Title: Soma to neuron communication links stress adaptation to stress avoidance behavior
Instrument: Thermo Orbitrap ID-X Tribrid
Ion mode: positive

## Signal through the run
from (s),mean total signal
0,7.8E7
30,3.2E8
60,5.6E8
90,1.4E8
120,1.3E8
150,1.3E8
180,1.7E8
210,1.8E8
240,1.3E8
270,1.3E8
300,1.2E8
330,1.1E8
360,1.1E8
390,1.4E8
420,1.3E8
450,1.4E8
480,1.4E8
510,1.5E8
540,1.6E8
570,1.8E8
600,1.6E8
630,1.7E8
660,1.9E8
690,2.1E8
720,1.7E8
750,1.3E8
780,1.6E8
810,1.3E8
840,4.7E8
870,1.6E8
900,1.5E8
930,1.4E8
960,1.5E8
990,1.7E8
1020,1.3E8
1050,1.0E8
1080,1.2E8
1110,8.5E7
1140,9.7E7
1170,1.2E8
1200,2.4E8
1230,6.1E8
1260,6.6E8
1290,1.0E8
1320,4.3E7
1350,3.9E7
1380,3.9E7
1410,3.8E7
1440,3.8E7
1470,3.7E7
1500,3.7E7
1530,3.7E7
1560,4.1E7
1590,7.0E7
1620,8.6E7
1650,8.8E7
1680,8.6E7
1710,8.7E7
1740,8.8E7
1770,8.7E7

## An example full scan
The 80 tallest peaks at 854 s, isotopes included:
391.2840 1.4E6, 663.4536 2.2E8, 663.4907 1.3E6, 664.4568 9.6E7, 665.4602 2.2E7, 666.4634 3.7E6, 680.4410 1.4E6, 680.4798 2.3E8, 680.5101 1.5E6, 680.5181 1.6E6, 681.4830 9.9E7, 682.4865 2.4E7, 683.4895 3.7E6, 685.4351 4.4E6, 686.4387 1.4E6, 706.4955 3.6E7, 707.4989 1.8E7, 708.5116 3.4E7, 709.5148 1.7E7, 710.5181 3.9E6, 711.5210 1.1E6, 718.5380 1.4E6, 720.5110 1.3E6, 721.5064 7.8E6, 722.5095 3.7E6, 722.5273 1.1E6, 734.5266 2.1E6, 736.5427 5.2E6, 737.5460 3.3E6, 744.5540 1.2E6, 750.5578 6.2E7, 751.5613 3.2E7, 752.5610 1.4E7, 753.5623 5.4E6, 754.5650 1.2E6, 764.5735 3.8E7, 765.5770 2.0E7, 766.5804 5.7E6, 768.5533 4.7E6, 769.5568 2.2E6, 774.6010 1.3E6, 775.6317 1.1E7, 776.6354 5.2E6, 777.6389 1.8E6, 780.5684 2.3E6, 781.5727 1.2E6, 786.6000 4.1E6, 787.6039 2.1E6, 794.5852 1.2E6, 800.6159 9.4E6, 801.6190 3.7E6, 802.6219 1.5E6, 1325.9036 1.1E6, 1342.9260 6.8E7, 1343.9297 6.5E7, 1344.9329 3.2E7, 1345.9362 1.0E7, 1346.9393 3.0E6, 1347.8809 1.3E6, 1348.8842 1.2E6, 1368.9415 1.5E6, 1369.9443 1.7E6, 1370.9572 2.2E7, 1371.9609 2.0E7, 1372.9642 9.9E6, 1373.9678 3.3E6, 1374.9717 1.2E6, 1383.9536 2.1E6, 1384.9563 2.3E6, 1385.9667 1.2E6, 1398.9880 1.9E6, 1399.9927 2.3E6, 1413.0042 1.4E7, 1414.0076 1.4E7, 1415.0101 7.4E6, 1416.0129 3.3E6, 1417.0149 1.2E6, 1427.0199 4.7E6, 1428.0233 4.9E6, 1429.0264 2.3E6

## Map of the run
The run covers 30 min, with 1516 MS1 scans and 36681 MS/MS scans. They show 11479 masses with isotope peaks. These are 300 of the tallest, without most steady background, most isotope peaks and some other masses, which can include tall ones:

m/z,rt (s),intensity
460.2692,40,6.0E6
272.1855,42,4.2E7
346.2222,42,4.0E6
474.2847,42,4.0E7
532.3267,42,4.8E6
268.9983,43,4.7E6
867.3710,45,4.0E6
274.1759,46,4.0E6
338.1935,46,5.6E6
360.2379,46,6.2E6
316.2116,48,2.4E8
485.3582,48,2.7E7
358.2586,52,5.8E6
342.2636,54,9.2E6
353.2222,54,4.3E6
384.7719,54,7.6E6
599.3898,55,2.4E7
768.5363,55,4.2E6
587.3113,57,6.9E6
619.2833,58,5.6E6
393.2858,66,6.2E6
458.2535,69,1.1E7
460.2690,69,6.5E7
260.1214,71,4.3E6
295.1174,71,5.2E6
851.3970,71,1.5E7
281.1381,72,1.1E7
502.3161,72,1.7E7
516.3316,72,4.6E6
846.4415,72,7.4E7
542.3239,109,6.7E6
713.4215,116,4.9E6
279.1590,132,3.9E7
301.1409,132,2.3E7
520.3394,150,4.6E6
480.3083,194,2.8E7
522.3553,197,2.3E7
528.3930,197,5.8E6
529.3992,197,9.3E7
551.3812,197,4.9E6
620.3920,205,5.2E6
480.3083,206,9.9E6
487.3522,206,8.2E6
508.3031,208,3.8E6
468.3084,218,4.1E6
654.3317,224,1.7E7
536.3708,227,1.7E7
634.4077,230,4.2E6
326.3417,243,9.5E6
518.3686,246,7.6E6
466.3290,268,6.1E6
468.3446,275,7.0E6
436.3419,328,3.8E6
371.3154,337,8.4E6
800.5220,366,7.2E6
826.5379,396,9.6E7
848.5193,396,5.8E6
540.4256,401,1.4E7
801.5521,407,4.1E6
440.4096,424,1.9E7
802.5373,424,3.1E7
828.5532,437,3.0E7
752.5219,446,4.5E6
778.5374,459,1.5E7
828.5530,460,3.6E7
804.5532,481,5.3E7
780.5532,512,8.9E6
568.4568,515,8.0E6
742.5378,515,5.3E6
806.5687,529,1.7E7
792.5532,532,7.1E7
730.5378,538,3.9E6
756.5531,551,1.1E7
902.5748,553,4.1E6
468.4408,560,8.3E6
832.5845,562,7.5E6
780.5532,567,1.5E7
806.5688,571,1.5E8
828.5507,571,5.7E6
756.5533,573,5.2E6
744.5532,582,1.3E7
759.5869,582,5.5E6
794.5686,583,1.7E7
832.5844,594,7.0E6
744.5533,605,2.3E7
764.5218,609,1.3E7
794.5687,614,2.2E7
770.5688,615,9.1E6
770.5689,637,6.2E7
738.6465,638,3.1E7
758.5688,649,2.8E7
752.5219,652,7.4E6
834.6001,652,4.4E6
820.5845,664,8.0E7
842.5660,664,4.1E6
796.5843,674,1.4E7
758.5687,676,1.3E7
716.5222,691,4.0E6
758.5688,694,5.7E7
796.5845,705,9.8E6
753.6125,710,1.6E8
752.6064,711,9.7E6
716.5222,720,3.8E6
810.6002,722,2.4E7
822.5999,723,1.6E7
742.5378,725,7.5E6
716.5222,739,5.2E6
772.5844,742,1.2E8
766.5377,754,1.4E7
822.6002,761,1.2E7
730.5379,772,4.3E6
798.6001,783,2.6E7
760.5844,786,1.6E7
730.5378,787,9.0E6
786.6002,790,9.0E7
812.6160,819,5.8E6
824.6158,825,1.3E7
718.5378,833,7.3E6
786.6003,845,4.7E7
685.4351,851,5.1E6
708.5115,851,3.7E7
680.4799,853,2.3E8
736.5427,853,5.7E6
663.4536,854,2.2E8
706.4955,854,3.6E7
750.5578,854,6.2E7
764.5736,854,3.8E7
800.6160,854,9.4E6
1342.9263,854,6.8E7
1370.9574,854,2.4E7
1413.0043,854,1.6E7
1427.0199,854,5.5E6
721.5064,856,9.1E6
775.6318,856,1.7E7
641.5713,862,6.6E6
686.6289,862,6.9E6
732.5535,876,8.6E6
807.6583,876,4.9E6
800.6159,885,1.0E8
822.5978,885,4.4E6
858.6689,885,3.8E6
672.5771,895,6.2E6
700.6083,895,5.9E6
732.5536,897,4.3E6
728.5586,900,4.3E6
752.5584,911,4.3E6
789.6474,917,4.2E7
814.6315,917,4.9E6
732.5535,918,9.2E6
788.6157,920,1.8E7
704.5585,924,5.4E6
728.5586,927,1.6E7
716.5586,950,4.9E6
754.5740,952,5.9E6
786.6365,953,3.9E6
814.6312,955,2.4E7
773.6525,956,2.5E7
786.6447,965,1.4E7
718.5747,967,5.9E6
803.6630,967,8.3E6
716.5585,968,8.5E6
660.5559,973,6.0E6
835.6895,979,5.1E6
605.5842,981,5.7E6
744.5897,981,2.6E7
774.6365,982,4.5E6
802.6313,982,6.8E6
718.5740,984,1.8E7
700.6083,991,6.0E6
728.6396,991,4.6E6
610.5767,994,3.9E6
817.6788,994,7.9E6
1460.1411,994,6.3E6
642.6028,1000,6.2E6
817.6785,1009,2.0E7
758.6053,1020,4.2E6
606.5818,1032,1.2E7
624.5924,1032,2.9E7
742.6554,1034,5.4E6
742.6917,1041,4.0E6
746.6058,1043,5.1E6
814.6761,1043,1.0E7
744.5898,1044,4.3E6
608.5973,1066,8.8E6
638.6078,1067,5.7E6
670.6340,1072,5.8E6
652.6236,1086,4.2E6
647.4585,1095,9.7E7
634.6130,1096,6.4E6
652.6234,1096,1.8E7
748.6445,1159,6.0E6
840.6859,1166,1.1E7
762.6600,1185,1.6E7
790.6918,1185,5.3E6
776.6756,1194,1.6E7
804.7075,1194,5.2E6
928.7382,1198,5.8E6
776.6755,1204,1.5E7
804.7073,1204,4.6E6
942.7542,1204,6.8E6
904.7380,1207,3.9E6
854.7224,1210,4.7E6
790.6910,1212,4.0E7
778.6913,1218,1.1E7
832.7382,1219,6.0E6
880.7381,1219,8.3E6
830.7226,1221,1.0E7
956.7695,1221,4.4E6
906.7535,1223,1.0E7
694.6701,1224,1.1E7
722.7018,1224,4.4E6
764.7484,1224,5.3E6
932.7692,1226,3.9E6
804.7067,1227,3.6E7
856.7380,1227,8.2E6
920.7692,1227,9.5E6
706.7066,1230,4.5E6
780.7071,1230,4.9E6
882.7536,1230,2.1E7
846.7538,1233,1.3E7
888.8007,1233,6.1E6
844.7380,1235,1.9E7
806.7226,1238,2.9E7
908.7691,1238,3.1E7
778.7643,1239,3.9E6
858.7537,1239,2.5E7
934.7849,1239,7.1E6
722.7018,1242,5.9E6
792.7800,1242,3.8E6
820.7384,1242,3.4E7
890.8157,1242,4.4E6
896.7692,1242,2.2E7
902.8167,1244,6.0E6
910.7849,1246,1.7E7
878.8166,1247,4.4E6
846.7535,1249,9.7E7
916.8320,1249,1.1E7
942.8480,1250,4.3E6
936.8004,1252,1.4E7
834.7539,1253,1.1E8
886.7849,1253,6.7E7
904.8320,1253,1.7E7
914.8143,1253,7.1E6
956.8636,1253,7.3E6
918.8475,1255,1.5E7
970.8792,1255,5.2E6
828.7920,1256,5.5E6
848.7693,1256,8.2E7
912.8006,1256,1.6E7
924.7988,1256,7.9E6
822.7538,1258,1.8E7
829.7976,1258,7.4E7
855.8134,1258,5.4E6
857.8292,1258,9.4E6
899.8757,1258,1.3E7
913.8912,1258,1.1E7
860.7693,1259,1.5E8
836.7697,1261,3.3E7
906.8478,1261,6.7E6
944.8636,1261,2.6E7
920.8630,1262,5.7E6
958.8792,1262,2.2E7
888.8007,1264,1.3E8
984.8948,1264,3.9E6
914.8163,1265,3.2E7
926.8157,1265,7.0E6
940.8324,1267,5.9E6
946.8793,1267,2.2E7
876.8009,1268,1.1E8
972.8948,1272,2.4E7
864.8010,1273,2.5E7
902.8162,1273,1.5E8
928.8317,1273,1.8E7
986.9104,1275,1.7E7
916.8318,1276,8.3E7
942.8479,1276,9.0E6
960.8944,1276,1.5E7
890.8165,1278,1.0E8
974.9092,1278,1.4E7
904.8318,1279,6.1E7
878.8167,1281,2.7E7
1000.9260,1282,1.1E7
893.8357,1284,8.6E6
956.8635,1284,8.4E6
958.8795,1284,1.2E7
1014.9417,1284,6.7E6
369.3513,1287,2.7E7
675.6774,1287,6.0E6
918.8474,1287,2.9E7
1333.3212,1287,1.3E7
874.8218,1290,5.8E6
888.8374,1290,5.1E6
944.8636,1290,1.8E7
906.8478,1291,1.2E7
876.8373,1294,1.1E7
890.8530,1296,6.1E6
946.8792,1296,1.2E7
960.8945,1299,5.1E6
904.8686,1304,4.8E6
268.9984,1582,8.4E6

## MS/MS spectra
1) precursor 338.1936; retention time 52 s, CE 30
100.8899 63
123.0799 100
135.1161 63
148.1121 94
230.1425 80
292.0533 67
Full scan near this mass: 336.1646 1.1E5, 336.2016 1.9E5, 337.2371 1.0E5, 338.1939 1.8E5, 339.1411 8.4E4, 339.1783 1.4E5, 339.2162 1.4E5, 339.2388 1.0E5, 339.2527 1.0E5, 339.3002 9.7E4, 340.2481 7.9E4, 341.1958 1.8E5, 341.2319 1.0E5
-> [M+Na]+ of C16H29NO5; best candidate, uncertain: COC(=O)CCC(=O)OCCN1C(C)(C)CC(O)CC1(C)C. This ion alone may not settle the call.
Assigned peaks:
  148.1121: C10H14N+
  135.1161: C10H15+
  123.0799: C8H11O+

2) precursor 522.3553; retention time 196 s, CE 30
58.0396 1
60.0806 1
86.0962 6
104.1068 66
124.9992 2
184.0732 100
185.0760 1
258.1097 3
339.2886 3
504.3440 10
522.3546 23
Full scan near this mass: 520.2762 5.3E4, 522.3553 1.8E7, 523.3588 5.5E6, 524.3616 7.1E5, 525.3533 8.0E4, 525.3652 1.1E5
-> LPC 18:1, C26H52NO7P, [M+H]+; lysophosphatidylcholine by its class-specific fragments. Double-bond position and branching are not determined.
Assigned peaks:
  522.3546: precursor
  504.3440: C26H51NO6P+ loss of H2O
  184.0732: C5H15NO4P+
  104.1068: C5H14NO+
  86.0962: C5H12N+

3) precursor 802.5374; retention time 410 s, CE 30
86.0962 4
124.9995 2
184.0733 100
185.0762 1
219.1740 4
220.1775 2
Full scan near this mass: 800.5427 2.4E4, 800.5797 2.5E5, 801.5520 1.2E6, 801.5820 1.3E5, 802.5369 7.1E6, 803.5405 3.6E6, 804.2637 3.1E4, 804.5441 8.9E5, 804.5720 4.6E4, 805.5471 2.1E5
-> PC 38:8, C46H76NO8P, [M+H]+; phosphatidylcholine by its class-specific fragments.
Assigned peaks:
  219.1740: C15H23O+
  184.0733: C5H15NO4P+

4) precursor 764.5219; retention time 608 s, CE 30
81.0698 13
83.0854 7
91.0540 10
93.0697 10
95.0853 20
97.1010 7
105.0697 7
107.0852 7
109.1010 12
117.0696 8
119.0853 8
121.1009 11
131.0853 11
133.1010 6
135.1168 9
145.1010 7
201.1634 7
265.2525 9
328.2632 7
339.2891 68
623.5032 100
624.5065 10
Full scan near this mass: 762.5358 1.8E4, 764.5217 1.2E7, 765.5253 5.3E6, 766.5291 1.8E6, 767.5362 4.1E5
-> phosphatidylethanolamine; PE 38:6; C43H74NO8P; [M+H]+.
Assigned peaks:
  623.5032: C41H67O4+ loss of C2H8NO4P
  339.2891: C21H39O3+
  328.2632: C22H34NO+
  265.2525: C18H33O+
  201.1634: C15H21+
  145.1010: C11H13+
  135.1168: C10H15+
  133.1010: C10H13+
  131.0853: C10H11+
  121.1009: C9H13+
  119.0853: C9H11+
  117.0696: C9H9+
  109.1010: C8H13+
  107.0852: C8H11+
  105.0697: C8H9+
  97.1010: C7H13+
  95.0853: C7H11+
  93.0697: C7H9+
  91.0540: C7H7+
  83.0854: C6H11+
  81.0698: C6H9+

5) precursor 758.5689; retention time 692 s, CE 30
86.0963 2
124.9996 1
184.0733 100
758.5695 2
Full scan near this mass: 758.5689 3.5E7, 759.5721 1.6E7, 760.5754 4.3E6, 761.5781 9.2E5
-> [M+H]+ of PC 34:2, C42H80NO8P.
Assigned peaks:
  758.5695: precursor
  184.0733: C5H15NO4P+

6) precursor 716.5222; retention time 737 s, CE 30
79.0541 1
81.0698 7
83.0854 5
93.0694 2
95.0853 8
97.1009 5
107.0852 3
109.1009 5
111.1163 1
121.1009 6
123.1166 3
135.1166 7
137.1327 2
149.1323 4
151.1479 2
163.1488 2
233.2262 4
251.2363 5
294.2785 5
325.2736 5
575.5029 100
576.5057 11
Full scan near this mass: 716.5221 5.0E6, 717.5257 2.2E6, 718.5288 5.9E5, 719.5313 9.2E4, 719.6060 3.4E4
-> [M+H]+ of PE 34:2, C39H74NO8P (rule-based lipid annotation).
Assigned peaks:
  575.5029: C37H67O4+ loss of C2H8NO4P
  325.2736: C20H37O3+
  294.2785: C19H36NO+
  251.2363: C17H31O+
  233.2262: C17H29+
  149.1323: C11H17+
  135.1166: C10H15+
  121.1009: C9H13+
  109.1009: C8H13+
  97.1009: C7H13+
  95.0853: C7H11+
  83.0854: C6H11+
  81.0698: C6H9+

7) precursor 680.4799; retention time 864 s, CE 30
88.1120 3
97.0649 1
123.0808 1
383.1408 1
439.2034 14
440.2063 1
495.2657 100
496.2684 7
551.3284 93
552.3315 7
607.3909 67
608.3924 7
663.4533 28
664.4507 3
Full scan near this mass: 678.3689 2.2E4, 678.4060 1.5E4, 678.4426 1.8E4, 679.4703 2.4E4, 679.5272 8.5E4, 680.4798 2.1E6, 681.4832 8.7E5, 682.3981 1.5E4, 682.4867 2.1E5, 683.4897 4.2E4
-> Likely Tris(2,4-di-tert-butylphenyl)phosphate, CC(C)(C)c1ccc(OP(=O)(Oc2ccc(C(C)(C)C)cc2C(C)(C)C)Oc2ccc(C(C)(C)C)cc2C(C)(C)C)c(C(C)(C)C)c1 (C42H63O4P, [M+NH4]+). Likely class: Organic phosphoric acids and derivatives.
Ranked candidates for C42H63O4P [M+NH4]+:
  Tris(2,4-di-tert-butylphenyl)phosphate, CC(C)(C)c1ccc(OP(=O)(Oc2ccc(C(C)(C)C)cc2C(C)(C)C)Oc2ccc(C(C)(C)C)cc2C(C)(C)C)c(C(C)(C)C)c1, p=84%
  other, p=16%
Assigned peaks:
  663.4533: C42H64O4P+ loss of NH3
  607.3909: C38H56O4P+ loss of C4H11N
  551.3284: C34H48O4P+ loss of C8H19N
  495.2657: C30H40O4P+ loss of C12H27N
  439.2034: C26H32O4P+

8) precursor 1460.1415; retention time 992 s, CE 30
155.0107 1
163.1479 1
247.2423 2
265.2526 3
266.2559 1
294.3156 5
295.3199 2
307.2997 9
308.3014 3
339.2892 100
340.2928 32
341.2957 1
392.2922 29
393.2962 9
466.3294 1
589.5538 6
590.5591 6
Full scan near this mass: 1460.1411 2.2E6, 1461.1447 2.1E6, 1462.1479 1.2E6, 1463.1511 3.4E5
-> Likely the lipid PE O-36:2 (C41H80NO7P, [2M+H]+). This ion alone may not settle the call.
Assigned peaks:
  392.2922: C20H43NO4P+
  339.2892: C21H39O3+
  307.2997: C21H39O+
  294.3156: C20H40N+

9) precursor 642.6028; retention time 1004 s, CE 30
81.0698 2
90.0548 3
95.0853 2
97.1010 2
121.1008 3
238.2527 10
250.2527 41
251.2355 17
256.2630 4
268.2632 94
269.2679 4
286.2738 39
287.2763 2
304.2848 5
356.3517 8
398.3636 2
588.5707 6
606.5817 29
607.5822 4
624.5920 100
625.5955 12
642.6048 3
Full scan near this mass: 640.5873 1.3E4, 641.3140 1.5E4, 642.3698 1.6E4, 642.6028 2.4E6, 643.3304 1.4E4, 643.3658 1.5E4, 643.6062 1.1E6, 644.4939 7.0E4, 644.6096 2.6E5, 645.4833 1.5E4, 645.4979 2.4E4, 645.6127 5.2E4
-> [M+H]+ of Cer 39:0;O4, C39H79NO5.
Assigned peaks:
  642.6048: precursor
  624.5920: C39H78NO4+ loss of H2O
  606.5817: C39H76NO3+ loss of 2 H2O
  588.5707: C39H74NO2+ loss of 3 H2O
  356.3517: C22H46NO2+
  304.2848: C17H38NO3+
  286.2738: C17H36NO2+
  268.2632: C17H34NO+
  256.2630: C16H34NO+
  250.2527: C17H32N+
  238.2527: C16H32N+

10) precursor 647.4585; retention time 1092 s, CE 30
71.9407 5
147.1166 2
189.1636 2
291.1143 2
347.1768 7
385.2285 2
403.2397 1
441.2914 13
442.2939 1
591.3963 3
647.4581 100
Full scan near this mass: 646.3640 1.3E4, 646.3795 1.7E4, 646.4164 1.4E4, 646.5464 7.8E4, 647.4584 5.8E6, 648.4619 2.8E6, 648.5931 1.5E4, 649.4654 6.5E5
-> [M+H]+ of C42H63O3P; best candidate, uncertain: Irgafos 168, CC(C)(C)c1ccc(OP(Oc2ccc(C(C)(C)C)cc2C(C)(C)C)Oc2ccc(C(C)(C)C)cc2C(C)(C)C)c(C(C)(C)C)c1. Likely class: Benzene and substituted derivatives.
Ranked candidates for C42H63O3P [M+H]+:
  Irgafos 168, CC(C)(C)c1ccc(OP(Oc2ccc(C(C)(C)C)cc2C(C)(C)C)Oc2ccc(C(C)(C)C)cc2C(C)(C)C)c(C(C)(C)C)c1, p=60%
  tris(3,5-ditert-butylphenyl) phosphite, CC(C)(C)c1cc(OP(Oc2cc(C(C)(C)C)cc(C(C)(C)C)c2)Oc2cc(C(C)(C)C)cc(C(C)(C)C)c2)cc(C(C)(C)C)c1, p=4%
  other, p=36%
Assigned peaks:
  647.4581: precursor
  591.3963: C38H56O3P+ loss of C4H8
  403.2397: C24H36O3P+
  347.1768: C20H28O3P+
  291.1143: C16H20O3P+
  189.1636: C14H21+
  147.1166: C11H15+

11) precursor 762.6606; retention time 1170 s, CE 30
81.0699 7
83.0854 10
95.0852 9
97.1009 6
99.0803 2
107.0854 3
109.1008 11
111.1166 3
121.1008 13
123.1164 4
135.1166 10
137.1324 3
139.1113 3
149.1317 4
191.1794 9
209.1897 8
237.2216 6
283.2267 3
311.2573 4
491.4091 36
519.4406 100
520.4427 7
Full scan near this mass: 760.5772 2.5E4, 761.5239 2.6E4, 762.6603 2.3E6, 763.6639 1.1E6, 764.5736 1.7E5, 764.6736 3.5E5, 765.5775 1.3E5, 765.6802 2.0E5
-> [M+NH4]+ of TG 44:3, C47H84O6 (rule-based lipid annotation).
Assigned peaks:
  519.4406: C33H59O4+
  491.4091: C31H55O4+
  237.2216: C16H29O+
  209.1897: C14H25O+
  191.1794: C14H23+
  135.1166: C10H15+
  121.1008: C9H13+
  109.1008: C8H13+
  97.1009: C7H13+
  95.0852: C7H11+
  83.0854: C6H11+
  81.0699: C6H9+

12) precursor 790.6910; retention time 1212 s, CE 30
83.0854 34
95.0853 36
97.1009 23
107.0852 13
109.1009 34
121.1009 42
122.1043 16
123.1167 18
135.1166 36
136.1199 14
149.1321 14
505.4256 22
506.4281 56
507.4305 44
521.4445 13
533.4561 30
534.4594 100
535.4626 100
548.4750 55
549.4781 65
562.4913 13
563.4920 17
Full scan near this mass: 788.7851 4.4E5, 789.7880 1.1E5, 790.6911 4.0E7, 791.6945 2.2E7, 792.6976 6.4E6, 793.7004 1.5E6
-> triacylglycerol; TG 46:3; C49H88O6; [M+NH4]+. Only the total of carbons and double bonds is known.
Assigned peaks:
  533.4561: C34H61O4+
  521.4445: C32H59NO4+•
  505.4256: C32H57O4+
  149.1321: C11H17+
  135.1166: C10H15+
  123.1167: C9H15+
  121.1009: C9H13+
  109.1009: C8H13+
  107.0852: C8H11+
  97.1009: C7H13+
  95.0853: C7H11+
  83.0854: C6H11+

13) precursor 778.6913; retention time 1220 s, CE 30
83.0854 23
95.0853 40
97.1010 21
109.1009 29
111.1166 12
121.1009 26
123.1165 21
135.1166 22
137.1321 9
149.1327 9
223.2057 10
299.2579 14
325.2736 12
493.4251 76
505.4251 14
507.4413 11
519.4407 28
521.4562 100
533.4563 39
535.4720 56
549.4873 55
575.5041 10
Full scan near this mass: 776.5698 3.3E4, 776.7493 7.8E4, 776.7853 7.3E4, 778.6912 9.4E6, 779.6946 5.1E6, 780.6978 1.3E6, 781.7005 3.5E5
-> [M+NH4]+ of TG 45:2, C48H88O6 (rule-based lipid annotation).
Assigned peaks:
  575.5041: C37H67O4+
  549.4873: C35H65O4+
  535.4720: C34H63O4+
  533.4563: C34H61O4+
  521.4562: C33H61O4+
  519.4407: C33H59O4+
  507.4413: C32H59O4+
  505.4251: C32H57O4+
  493.4251: C31H57O4+
  325.2736: C20H37O3+
  299.2579: C18H35O3+
  223.2057: C15H27O+
  149.1327: C11H17+
  137.1321: C10H17+
  135.1166: C10H15+
  123.1165: C9H15+
  121.1009: C9H13+
  111.1166: C8H15+
  109.1009: C8H13+
  97.1010: C7H13+
  95.0853: C7H11+
  83.0854: C6H11+

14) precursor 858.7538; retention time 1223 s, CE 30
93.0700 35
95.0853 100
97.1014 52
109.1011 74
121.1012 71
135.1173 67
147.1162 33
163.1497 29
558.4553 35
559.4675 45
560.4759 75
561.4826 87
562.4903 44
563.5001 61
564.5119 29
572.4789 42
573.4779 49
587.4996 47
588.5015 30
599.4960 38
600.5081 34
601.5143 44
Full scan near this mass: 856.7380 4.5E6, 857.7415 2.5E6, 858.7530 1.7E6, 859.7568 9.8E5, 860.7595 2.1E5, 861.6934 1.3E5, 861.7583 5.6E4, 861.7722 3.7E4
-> Lipid: TG 51:4 (C54H96O6, [M+NH4]+).
Assigned peaks:
  572.4789: C37H64O4+•
  147.1162: C11H15+
  135.1173: C10H15+
  121.1012: C9H13+
  109.1011: C8H13+
  97.1014: C7H13+
  95.0853: C7H11+
  93.0700: C7H9+

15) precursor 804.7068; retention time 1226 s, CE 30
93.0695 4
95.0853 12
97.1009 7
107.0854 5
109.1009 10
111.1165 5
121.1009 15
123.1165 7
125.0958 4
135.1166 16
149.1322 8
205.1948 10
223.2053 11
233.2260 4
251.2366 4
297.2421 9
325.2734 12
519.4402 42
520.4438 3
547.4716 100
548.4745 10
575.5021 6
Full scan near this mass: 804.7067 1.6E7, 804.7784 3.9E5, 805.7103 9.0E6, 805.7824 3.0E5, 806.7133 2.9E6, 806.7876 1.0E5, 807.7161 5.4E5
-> [M+NH4]+ of TG 47:3, C50H90O6 (rule-based lipid annotation).
Assigned peaks:
  575.5021: C37H67O4+
  547.4716: C35H63O4+
  519.4402: C33H59O4+
  325.2734: C20H37O3+
  297.2421: C18H33O3+
  223.2053: C15H27O+
  205.1948: C15H25+
  149.1322: C11H17+
  135.1166: C10H15+
  125.0958: C8H13O+
  123.1165: C9H15+
  121.1009: C9H13+
  111.1165: C8H15+
  109.1009: C8H13+
  107.0854: C8H11+
  97.1009: C7H13+
  95.0853: C7H11+

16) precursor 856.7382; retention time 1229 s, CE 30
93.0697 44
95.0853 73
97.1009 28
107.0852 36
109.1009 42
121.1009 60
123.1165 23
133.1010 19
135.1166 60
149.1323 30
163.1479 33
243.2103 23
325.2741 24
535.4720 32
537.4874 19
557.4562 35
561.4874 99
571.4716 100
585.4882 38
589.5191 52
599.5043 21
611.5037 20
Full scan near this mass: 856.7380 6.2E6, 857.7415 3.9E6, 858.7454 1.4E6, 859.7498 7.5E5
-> Lipid: TG 51:5 (C54H94O6, [M+NH4]+).
Assigned peaks:
  611.5037: C40H67O4+
  589.5191: C38H69O4+
  585.4882: C38H65O4+
  571.4716: C37H63O4+
  561.4874: C36H65O4+
  557.4562: C36H61O4+
  537.4874: C34H65O4+
  535.4720: C34H63O4+
  325.2741: C20H37O3+
  243.2103: C18H27+
  163.1479: C12H19+
  149.1323: C11H17+
  135.1166: C10H15+
  133.1010: C10H13+
  123.1165: C9H15+
  121.1009: C9H13+
  109.1009: C8H13+
  107.0852: C8H11+
  97.1009: C7H13+
  95.0853: C7H11+
  93.0697: C7H9+

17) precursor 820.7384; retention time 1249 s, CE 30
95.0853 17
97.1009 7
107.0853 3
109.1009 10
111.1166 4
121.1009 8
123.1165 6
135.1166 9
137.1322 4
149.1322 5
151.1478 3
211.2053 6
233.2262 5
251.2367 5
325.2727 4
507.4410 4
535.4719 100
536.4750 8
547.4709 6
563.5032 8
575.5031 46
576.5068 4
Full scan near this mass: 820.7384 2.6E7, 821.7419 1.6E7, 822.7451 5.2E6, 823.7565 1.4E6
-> [M+NH4]+ of TG 48:2, C51H94O6 (rule-based lipid annotation).
Assigned peaks:
  575.5031: C37H67O4+
  563.5032: C36H67O4+
  547.4709: C35H63O4+
  535.4719: C34H63O4+
  325.2727: C20H37O3+
  251.2367: C17H31O+
  233.2262: C17H29+
  211.2053: C14H27O+
  149.1322: C11H17+
  135.1166: C10H15+
  123.1165: C9H15+
  121.1009: C9H13+
  111.1166: C8H15+
  109.1009: C8H13+
  97.1009: C7H13+
  95.0853: C7H11+

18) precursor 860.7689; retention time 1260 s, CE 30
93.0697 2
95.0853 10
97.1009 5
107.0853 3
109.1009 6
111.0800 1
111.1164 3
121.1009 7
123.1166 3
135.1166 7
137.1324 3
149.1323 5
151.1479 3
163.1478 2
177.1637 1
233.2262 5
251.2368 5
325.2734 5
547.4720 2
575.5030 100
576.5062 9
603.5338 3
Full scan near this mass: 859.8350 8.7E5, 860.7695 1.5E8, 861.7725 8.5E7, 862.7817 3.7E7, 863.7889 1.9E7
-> triacylglycerol; TG 51:3; C54H98O6; [M+NH4]+.
Assigned peaks:
  575.5030: C37H67O4+
  325.2734: C20H37O3+
  251.2368: C17H31O+
  233.2262: C17H29+
  149.1323: C11H17+
  135.1166: C10H15+
  121.1009: C9H13+
  109.1009: C8H13+
  97.1009: C7H13+
  95.0853: C7H11+

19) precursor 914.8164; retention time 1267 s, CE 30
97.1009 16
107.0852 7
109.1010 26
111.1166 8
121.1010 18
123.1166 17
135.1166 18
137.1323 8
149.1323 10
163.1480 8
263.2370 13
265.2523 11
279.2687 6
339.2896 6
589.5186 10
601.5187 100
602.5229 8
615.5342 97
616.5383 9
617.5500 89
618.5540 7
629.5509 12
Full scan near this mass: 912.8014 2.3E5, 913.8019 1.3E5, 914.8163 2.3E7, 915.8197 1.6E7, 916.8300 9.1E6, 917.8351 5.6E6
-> Level 3: TG 55:4 | C58H104O6 | [M+NH4]+.
Assigned peaks:
  629.5509: C41H73O4+
  617.5500: C40H73O4+
  615.5342: C40H71O4+
  601.5187: C39H69O4+
  589.5186: C38H69O4+
  339.2896: C21H39O3+
  279.2687: C19H35O+
  265.2523: C18H33O+
  263.2370: C18H31O+
  163.1480: C12H19+
  149.1323: C11H17+
  137.1323: C10H17+
  135.1166: C10H15+
  123.1166: C9H15+
  121.1010: C9H13+
  111.1166: C8H15+
  109.1010: C8H13+
  107.0852: C8H11+
  97.1009: C7H13+

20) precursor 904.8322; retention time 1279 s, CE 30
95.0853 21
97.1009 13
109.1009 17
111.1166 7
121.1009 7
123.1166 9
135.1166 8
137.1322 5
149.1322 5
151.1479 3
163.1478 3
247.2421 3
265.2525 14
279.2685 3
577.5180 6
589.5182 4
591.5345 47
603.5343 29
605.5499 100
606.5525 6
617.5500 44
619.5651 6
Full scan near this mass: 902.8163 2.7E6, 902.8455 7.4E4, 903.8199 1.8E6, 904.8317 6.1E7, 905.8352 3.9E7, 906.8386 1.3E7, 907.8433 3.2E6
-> triacylglycerol; TG 54:2; C57H106O6; [M+NH4]+.
Assigned peaks:
  619.5651: C40H75O4+
  617.5500: C40H73O4+
  605.5499: C39H73O4+
  603.5343: C39H71O4+
  591.5345: C38H71O4+
  589.5182: C38H69O4+
  577.5180: C37H69O4+
  265.2525: C18H33O+
  149.1322: C11H17+
  137.1322: C10H17+
  135.1166: C10H15+
  123.1166: C9H15+
  121.1009: C9H13+
  111.1166: C8H15+
  109.1009: C8H13+
  97.1009: C7H13+
  95.0853: C7H11+

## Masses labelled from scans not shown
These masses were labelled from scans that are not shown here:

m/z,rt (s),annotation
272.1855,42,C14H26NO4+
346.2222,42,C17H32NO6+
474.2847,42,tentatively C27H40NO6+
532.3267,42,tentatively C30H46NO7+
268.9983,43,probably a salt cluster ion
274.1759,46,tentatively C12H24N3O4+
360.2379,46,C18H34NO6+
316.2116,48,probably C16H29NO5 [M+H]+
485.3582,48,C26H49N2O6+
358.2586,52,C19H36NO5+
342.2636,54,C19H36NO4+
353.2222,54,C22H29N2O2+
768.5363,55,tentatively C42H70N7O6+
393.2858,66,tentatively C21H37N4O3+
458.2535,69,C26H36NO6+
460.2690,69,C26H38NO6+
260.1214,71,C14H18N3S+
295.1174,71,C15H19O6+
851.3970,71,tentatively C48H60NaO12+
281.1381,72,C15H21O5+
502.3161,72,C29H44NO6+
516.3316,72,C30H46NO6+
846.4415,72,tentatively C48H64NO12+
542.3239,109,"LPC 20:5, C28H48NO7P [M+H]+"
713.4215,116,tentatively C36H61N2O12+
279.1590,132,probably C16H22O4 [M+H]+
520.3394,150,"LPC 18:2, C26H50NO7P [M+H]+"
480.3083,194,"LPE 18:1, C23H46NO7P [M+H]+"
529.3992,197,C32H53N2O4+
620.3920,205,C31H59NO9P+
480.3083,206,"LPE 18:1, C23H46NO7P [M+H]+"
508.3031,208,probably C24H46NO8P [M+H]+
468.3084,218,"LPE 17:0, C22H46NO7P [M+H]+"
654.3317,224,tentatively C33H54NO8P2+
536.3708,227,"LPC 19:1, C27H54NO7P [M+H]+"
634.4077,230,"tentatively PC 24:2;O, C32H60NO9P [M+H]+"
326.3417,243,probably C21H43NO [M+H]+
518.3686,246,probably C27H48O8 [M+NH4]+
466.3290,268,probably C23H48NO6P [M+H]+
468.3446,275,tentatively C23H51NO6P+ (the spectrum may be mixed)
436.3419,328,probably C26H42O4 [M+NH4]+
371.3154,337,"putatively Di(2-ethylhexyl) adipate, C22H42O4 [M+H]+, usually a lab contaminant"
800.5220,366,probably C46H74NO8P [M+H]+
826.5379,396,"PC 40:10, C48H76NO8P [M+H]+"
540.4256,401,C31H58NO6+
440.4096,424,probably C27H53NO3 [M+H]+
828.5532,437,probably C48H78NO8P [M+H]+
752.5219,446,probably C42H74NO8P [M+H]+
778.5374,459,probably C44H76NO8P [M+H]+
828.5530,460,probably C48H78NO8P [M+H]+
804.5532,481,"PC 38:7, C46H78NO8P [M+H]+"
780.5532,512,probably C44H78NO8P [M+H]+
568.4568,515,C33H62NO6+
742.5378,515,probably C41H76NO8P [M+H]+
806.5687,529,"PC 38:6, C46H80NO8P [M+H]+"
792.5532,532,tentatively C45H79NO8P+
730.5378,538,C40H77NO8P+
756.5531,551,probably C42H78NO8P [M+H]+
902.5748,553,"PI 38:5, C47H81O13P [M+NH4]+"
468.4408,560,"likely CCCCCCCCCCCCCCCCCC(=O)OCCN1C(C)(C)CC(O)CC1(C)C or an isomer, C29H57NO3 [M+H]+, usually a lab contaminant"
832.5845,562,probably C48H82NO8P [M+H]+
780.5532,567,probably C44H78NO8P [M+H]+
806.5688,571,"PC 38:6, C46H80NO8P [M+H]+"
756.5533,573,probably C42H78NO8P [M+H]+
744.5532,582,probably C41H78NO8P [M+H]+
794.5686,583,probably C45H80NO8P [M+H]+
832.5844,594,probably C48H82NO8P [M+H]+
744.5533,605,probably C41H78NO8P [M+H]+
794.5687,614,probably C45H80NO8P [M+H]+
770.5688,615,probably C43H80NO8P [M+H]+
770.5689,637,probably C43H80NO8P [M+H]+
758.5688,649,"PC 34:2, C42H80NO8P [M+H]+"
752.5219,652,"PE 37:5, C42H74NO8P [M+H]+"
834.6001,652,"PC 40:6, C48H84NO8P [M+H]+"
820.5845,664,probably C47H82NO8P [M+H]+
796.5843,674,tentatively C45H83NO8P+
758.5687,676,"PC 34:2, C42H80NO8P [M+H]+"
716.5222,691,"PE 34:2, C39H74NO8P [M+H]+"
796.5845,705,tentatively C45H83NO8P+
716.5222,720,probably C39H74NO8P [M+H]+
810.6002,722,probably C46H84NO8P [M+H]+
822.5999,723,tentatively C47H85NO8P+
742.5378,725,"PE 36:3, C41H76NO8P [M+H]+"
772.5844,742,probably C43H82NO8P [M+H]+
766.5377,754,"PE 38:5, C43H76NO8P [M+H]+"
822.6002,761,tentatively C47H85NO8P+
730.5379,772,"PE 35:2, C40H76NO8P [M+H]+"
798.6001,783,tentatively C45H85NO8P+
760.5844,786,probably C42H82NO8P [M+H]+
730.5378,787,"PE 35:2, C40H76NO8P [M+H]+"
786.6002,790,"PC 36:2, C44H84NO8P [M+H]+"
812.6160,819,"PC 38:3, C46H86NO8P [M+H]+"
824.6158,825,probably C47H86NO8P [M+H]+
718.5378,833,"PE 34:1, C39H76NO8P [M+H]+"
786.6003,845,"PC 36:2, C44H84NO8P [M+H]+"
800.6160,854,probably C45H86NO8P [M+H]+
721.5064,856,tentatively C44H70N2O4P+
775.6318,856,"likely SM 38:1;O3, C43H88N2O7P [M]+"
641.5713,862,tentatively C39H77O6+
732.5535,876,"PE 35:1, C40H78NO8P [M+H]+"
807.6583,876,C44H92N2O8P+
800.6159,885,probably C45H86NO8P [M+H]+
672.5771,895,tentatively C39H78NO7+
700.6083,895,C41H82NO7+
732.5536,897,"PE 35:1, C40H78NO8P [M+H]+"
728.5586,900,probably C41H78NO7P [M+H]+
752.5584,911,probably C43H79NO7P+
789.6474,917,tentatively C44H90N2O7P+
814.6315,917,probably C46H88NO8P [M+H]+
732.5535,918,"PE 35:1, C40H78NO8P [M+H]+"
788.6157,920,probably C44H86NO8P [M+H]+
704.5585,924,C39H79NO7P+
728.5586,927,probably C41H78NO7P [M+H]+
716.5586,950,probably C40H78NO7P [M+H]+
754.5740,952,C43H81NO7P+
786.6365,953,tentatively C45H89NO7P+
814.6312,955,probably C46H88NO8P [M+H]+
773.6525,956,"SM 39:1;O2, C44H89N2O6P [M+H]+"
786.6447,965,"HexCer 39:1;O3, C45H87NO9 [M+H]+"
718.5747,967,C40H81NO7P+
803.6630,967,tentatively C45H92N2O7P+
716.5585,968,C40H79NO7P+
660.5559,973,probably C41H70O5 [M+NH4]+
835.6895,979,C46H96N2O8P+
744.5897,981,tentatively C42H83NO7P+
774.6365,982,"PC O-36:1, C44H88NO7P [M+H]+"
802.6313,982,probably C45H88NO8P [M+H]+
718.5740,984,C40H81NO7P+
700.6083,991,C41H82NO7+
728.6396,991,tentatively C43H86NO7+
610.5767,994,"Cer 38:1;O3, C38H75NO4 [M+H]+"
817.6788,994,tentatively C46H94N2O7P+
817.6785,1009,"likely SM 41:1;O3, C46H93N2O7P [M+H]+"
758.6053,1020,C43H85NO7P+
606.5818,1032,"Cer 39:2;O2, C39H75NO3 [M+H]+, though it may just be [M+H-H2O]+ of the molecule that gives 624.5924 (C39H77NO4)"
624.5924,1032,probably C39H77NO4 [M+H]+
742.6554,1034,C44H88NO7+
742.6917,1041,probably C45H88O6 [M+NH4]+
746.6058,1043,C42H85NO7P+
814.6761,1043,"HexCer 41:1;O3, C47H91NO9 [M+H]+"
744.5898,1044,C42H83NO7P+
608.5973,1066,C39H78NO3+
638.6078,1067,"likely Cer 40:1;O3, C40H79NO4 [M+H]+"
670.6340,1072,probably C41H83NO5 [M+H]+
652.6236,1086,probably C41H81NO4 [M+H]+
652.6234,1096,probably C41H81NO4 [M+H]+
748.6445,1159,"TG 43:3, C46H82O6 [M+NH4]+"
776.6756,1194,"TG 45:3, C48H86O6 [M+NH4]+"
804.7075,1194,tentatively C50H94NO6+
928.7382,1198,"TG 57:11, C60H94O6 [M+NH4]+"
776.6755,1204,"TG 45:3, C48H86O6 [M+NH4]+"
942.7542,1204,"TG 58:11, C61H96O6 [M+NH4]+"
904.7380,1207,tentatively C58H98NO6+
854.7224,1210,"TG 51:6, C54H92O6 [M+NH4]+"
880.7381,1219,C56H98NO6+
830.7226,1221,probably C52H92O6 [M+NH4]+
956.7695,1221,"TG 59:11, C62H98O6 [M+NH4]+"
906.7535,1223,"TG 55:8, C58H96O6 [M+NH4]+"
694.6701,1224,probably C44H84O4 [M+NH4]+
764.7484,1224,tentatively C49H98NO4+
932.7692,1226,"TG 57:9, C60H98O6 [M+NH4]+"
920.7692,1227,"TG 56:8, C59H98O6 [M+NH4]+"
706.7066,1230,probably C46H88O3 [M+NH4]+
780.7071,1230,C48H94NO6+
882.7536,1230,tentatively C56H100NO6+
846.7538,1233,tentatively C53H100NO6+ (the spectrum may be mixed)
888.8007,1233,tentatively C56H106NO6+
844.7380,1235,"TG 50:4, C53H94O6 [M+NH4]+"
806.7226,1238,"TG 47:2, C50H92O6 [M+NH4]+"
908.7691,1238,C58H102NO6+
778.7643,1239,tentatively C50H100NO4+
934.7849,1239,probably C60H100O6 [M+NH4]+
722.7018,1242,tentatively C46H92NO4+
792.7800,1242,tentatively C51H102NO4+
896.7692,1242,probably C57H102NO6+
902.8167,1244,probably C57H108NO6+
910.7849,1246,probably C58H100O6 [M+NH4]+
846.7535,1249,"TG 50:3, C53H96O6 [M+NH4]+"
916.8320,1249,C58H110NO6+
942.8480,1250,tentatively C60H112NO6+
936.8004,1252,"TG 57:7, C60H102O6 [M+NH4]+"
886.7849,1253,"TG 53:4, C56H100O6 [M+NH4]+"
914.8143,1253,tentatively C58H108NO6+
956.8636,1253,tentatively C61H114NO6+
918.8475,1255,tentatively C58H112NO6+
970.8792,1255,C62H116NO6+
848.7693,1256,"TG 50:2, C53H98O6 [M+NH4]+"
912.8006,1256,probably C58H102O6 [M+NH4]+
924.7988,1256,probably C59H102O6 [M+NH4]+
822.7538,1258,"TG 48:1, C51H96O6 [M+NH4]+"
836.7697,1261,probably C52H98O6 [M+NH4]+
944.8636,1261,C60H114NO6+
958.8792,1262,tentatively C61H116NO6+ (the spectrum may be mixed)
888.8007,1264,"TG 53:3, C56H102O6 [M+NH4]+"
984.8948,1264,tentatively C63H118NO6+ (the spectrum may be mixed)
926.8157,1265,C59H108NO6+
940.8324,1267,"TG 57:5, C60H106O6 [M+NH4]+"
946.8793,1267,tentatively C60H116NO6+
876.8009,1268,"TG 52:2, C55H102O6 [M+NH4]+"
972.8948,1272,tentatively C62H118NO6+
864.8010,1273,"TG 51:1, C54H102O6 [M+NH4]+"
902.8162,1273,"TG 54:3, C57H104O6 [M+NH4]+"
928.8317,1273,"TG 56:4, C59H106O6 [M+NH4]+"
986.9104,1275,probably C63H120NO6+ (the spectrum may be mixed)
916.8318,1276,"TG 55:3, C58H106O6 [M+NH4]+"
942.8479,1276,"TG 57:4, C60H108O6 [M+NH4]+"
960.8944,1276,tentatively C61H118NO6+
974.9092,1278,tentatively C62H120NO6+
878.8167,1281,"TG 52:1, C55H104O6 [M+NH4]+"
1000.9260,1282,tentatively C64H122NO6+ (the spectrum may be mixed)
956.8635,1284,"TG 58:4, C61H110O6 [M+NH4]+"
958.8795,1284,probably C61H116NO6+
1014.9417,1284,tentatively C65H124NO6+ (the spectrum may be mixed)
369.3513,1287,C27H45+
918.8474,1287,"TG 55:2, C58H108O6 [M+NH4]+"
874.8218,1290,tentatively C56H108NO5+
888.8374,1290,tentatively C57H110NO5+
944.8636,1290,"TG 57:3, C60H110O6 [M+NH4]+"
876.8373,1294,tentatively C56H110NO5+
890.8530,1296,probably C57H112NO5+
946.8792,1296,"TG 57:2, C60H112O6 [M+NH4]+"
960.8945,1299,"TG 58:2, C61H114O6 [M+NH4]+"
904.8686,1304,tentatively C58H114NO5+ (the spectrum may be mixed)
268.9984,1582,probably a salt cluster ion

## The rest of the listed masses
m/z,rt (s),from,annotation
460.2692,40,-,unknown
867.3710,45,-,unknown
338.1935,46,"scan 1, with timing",probably [M+Na]+ of the molecule that gives 316.2116 (C16H29NO5)
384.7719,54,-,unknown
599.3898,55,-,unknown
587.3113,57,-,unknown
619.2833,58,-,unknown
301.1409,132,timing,probably [M+Na]+ of the molecule that gives 279.1590 (C16H22O4)
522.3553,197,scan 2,"LPC 18:1, C26H52NO7P [M+H]+"
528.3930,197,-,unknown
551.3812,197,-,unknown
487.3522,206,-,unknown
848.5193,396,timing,probably [M+Na]+ of the molecule that gives 826.5379 (PC 40:10)
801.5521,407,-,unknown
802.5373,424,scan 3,"PC 38:8, C46H76NO8P [M+H]+"
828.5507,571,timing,probably [M+Na]+ of the molecule that gives 806.5688 (PC 38:6)
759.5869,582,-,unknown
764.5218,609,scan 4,"PE 38:6, C43H74NO8P [M+H]+"
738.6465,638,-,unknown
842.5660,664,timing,probably [M+Na]+ of the molecule that gives 820.5845 (C47H82NO8P)
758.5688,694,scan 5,"PC 34:2, C42H80NO8P [M+H]+"
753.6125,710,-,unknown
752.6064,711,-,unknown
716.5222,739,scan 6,"PE 34:2, C39H74NO8P [M+H]+"
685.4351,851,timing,"probably [M+Na]+ of the molecule that gives 680.4799 (likely Tris(2,4-di-tert-butylphenyl)phosphate), usually a lab contaminant"
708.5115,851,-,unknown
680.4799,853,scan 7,"likely Tris(2,4-di-tert-butylphenyl)phosphate, C42H63O4P [M+NH4]+, usually a lab contaminant"
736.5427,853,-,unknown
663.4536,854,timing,"probably [M+H]+ of the molecule that gives 680.4799 (likely Tris(2,4-di-tert-butylphenyl)phosphate), usually a lab contaminant"
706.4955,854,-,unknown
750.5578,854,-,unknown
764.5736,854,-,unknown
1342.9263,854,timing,"probably [2M+NH4]+ of the molecule that gives 680.4799 (likely Tris(2,4-di-tert-butylphenyl)phosphate), usually a lab contaminant"
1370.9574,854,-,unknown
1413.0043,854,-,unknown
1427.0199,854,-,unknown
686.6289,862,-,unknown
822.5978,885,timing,probably [M+Na]+ of the molecule that gives 800.6159 (C45H86NO8P)
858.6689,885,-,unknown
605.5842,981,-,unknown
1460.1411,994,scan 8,"likely PE O-36:2, C41H80NO7P [2M+H]+"
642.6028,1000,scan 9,"Cer 39:0;O4, C39H79NO5 [M+H]+"
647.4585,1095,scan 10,"tentatively Irgafos 168, C42H63O3P [M+H]+, usually a lab contaminant"
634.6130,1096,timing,probably [M+H-H2O]+ of the molecule that gives 652.6234 (C41H81NO4)
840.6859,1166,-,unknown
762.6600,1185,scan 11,"TG 44:3, C47H84O6 [M+NH4]+"
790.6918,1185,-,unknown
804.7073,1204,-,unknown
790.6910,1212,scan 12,"TG 46:3, C49H88O6 [M+NH4]+"
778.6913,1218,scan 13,"TG 45:2, C48H88O6 [M+NH4]+"
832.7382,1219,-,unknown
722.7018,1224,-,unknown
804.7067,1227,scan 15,"TG 47:3, C50H90O6 [M+NH4]+"
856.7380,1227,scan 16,"TG 51:5, C54H94O6 [M+NH4]+"
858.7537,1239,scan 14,"TG 51:4, C54H96O6 [M+NH4]+"
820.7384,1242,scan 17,"TG 48:2, C51H94O6 [M+NH4]+"
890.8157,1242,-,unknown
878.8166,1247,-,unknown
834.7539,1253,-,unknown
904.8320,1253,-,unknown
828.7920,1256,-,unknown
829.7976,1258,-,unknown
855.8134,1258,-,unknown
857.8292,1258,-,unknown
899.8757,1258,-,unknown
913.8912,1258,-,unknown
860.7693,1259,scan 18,"TG 51:3, C54H98O6 [M+NH4]+"
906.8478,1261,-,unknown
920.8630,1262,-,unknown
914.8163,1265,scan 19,"TG 55:4, C58H104O6 [M+NH4]+"
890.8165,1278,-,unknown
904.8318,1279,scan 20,"TG 54:2, C57H106O6 [M+NH4]+"
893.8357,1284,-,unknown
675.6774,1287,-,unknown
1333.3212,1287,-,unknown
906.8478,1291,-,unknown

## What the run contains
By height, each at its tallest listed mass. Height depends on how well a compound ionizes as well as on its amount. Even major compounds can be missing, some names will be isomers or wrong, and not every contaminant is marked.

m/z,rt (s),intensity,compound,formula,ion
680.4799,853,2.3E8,"likely Tris(2,4-di-tert-butylphenyl)phosphate, usually a lab contaminant",C42H63O4P,[M+NH4]+
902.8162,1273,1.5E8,TG 54:3,C57H104O6,[M+NH4]+
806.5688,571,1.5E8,PC 38:6,C46H80NO8P,[M+H]+
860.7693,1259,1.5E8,TG 51:3,C54H98O6,[M+NH4]+
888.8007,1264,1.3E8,TG 53:3,C56H102O6,[M+NH4]+
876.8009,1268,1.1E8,TG 52:2,C55H102O6,[M+NH4]+
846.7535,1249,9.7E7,TG 50:3,C53H96O6,[M+NH4]+
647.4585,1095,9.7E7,"tentatively Irgafos 168, usually a lab contaminant",C42H63O3P,[M+H]+
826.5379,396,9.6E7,PC 40:10,C48H76NO8P,[M+H]+
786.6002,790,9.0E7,PC 36:2,C44H84NO8P,[M+H]+
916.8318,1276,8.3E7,TG 55:3,C58H106O6,[M+NH4]+
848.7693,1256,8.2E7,TG 50:2,C53H98O6,[M+NH4]+
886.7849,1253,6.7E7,TG 53:4,C56H100O6,[M+NH4]+
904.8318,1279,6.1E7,TG 54:2,C57H106O6,[M+NH4]+
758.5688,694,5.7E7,PC 34:2,C42H80NO8P,[M+H]+
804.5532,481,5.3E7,PC 38:7,C46H78NO8P,[M+H]+
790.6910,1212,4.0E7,TG 46:3,C49H88O6,[M+NH4]+
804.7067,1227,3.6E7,TG 47:3,C50H90O6,[M+NH4]+
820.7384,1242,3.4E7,TG 48:2,C51H94O6,[M+NH4]+
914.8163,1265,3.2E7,TG 55:4,C58H104O6,[M+NH4]+
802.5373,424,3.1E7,PC 38:8,C46H76NO8P,[M+H]+
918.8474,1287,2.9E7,TG 55:2,C58H108O6,[M+NH4]+
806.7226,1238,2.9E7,TG 47:2,C50H92O6,[M+NH4]+
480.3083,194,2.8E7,LPE 18:1,C23H46NO7P,[M+H]+
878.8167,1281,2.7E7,TG 52:1,C55H104O6,[M+NH4]+
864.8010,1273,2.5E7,TG 51:1,C54H102O6,[M+NH4]+
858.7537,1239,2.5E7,TG 51:4,C54H96O6,[M+NH4]+
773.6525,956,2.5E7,SM 39:1;O2,C44H89N2O6P,[M+H]+
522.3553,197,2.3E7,LPC 18:1,C26H52NO7P,[M+H]+
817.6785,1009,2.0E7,likely SM 41:1;O3,C46H93N2O7P,[M+H]+
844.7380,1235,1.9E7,TG 50:4,C53H94O6,[M+NH4]+
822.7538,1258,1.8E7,TG 48:1,C51H96O6,[M+NH4]+
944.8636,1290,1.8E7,TG 57:3,C60H110O6,[M+NH4]+
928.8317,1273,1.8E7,TG 56:4,C59H106O6,[M+NH4]+
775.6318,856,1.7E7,likely SM 38:1;O3,C43H88N2O7P,[M]+
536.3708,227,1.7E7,LPC 19:1,C27H54NO7P,[M+H]+
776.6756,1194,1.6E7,TG 45:3,C48H86O6,[M+NH4]+
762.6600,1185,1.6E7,TG 44:3,C47H84O6,[M+NH4]+
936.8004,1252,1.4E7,TG 57:7,C60H102O6,[M+NH4]+
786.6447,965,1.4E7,HexCer 39:1;O3,C45H87NO9,[M+H]+
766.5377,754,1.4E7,PE 38:5,C43H76NO8P,[M+H]+
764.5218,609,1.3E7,PE 38:6,C43H74NO8P,[M+H]+
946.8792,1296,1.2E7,TG 57:2,C60H112O6,[M+NH4]+
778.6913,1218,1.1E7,TG 45:2,C48H88O6,[M+NH4]+
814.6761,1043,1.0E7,HexCer 41:1;O3,C47H91NO9,[M+H]+
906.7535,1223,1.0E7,TG 55:8,C58H96O6,[M+NH4]+
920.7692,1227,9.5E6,TG 56:8,C59H98O6,[M+NH4]+
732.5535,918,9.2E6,PE 35:1,C40H78NO8P,[M+H]+
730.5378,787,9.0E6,PE 35:2,C40H76NO8P,[M+H]+
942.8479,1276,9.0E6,TG 57:4,C60H108O6,[M+NH4]+
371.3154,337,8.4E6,"putatively Di(2-ethylhexyl) adipate, usually a lab contaminant",C22H42O4,[M+H]+
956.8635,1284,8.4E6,TG 58:4,C61H110O6,[M+NH4]+
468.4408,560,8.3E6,"likely CCCCCCCCCCCCCCCCCC(=O)OCCN1C(C)(C)CC(O)CC1(C)C or an isomer, usually a lab contaminant",C29H57NO3,[M+H]+
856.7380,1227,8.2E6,TG 51:5,C54H94O6,[M+NH4]+
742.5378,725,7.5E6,PE 36:3,C41H76NO8P,[M+H]+
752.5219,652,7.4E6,PE 37:5,C42H74NO8P,[M+H]+
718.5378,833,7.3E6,PE 34:1,C39H76NO8P,[M+H]+
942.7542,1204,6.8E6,TG 58:11,C61H96O6,[M+NH4]+
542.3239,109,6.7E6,LPC 20:5,C28H48NO7P,[M+H]+
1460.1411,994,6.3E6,likely PE O-36:2,C41H80NO7P,[2M+H]+
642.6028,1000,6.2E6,Cer 39:0;O4,C39H79NO5,[M+H]+
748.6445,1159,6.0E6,TG 43:3,C46H82O6,[M+NH4]+
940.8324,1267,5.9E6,TG 57:5,C60H106O6,[M+NH4]+
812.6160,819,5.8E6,PC 38:3,C46H86NO8P,[M+H]+
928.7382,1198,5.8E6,TG 57:11,C60H94O6,[M+NH4]+
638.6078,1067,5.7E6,likely Cer 40:1;O3,C40H79NO4,[M+H]+
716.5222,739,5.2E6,PE 34:2,C39H74NO8P,[M+H]+
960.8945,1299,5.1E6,TG 58:2,C61H114O6,[M+NH4]+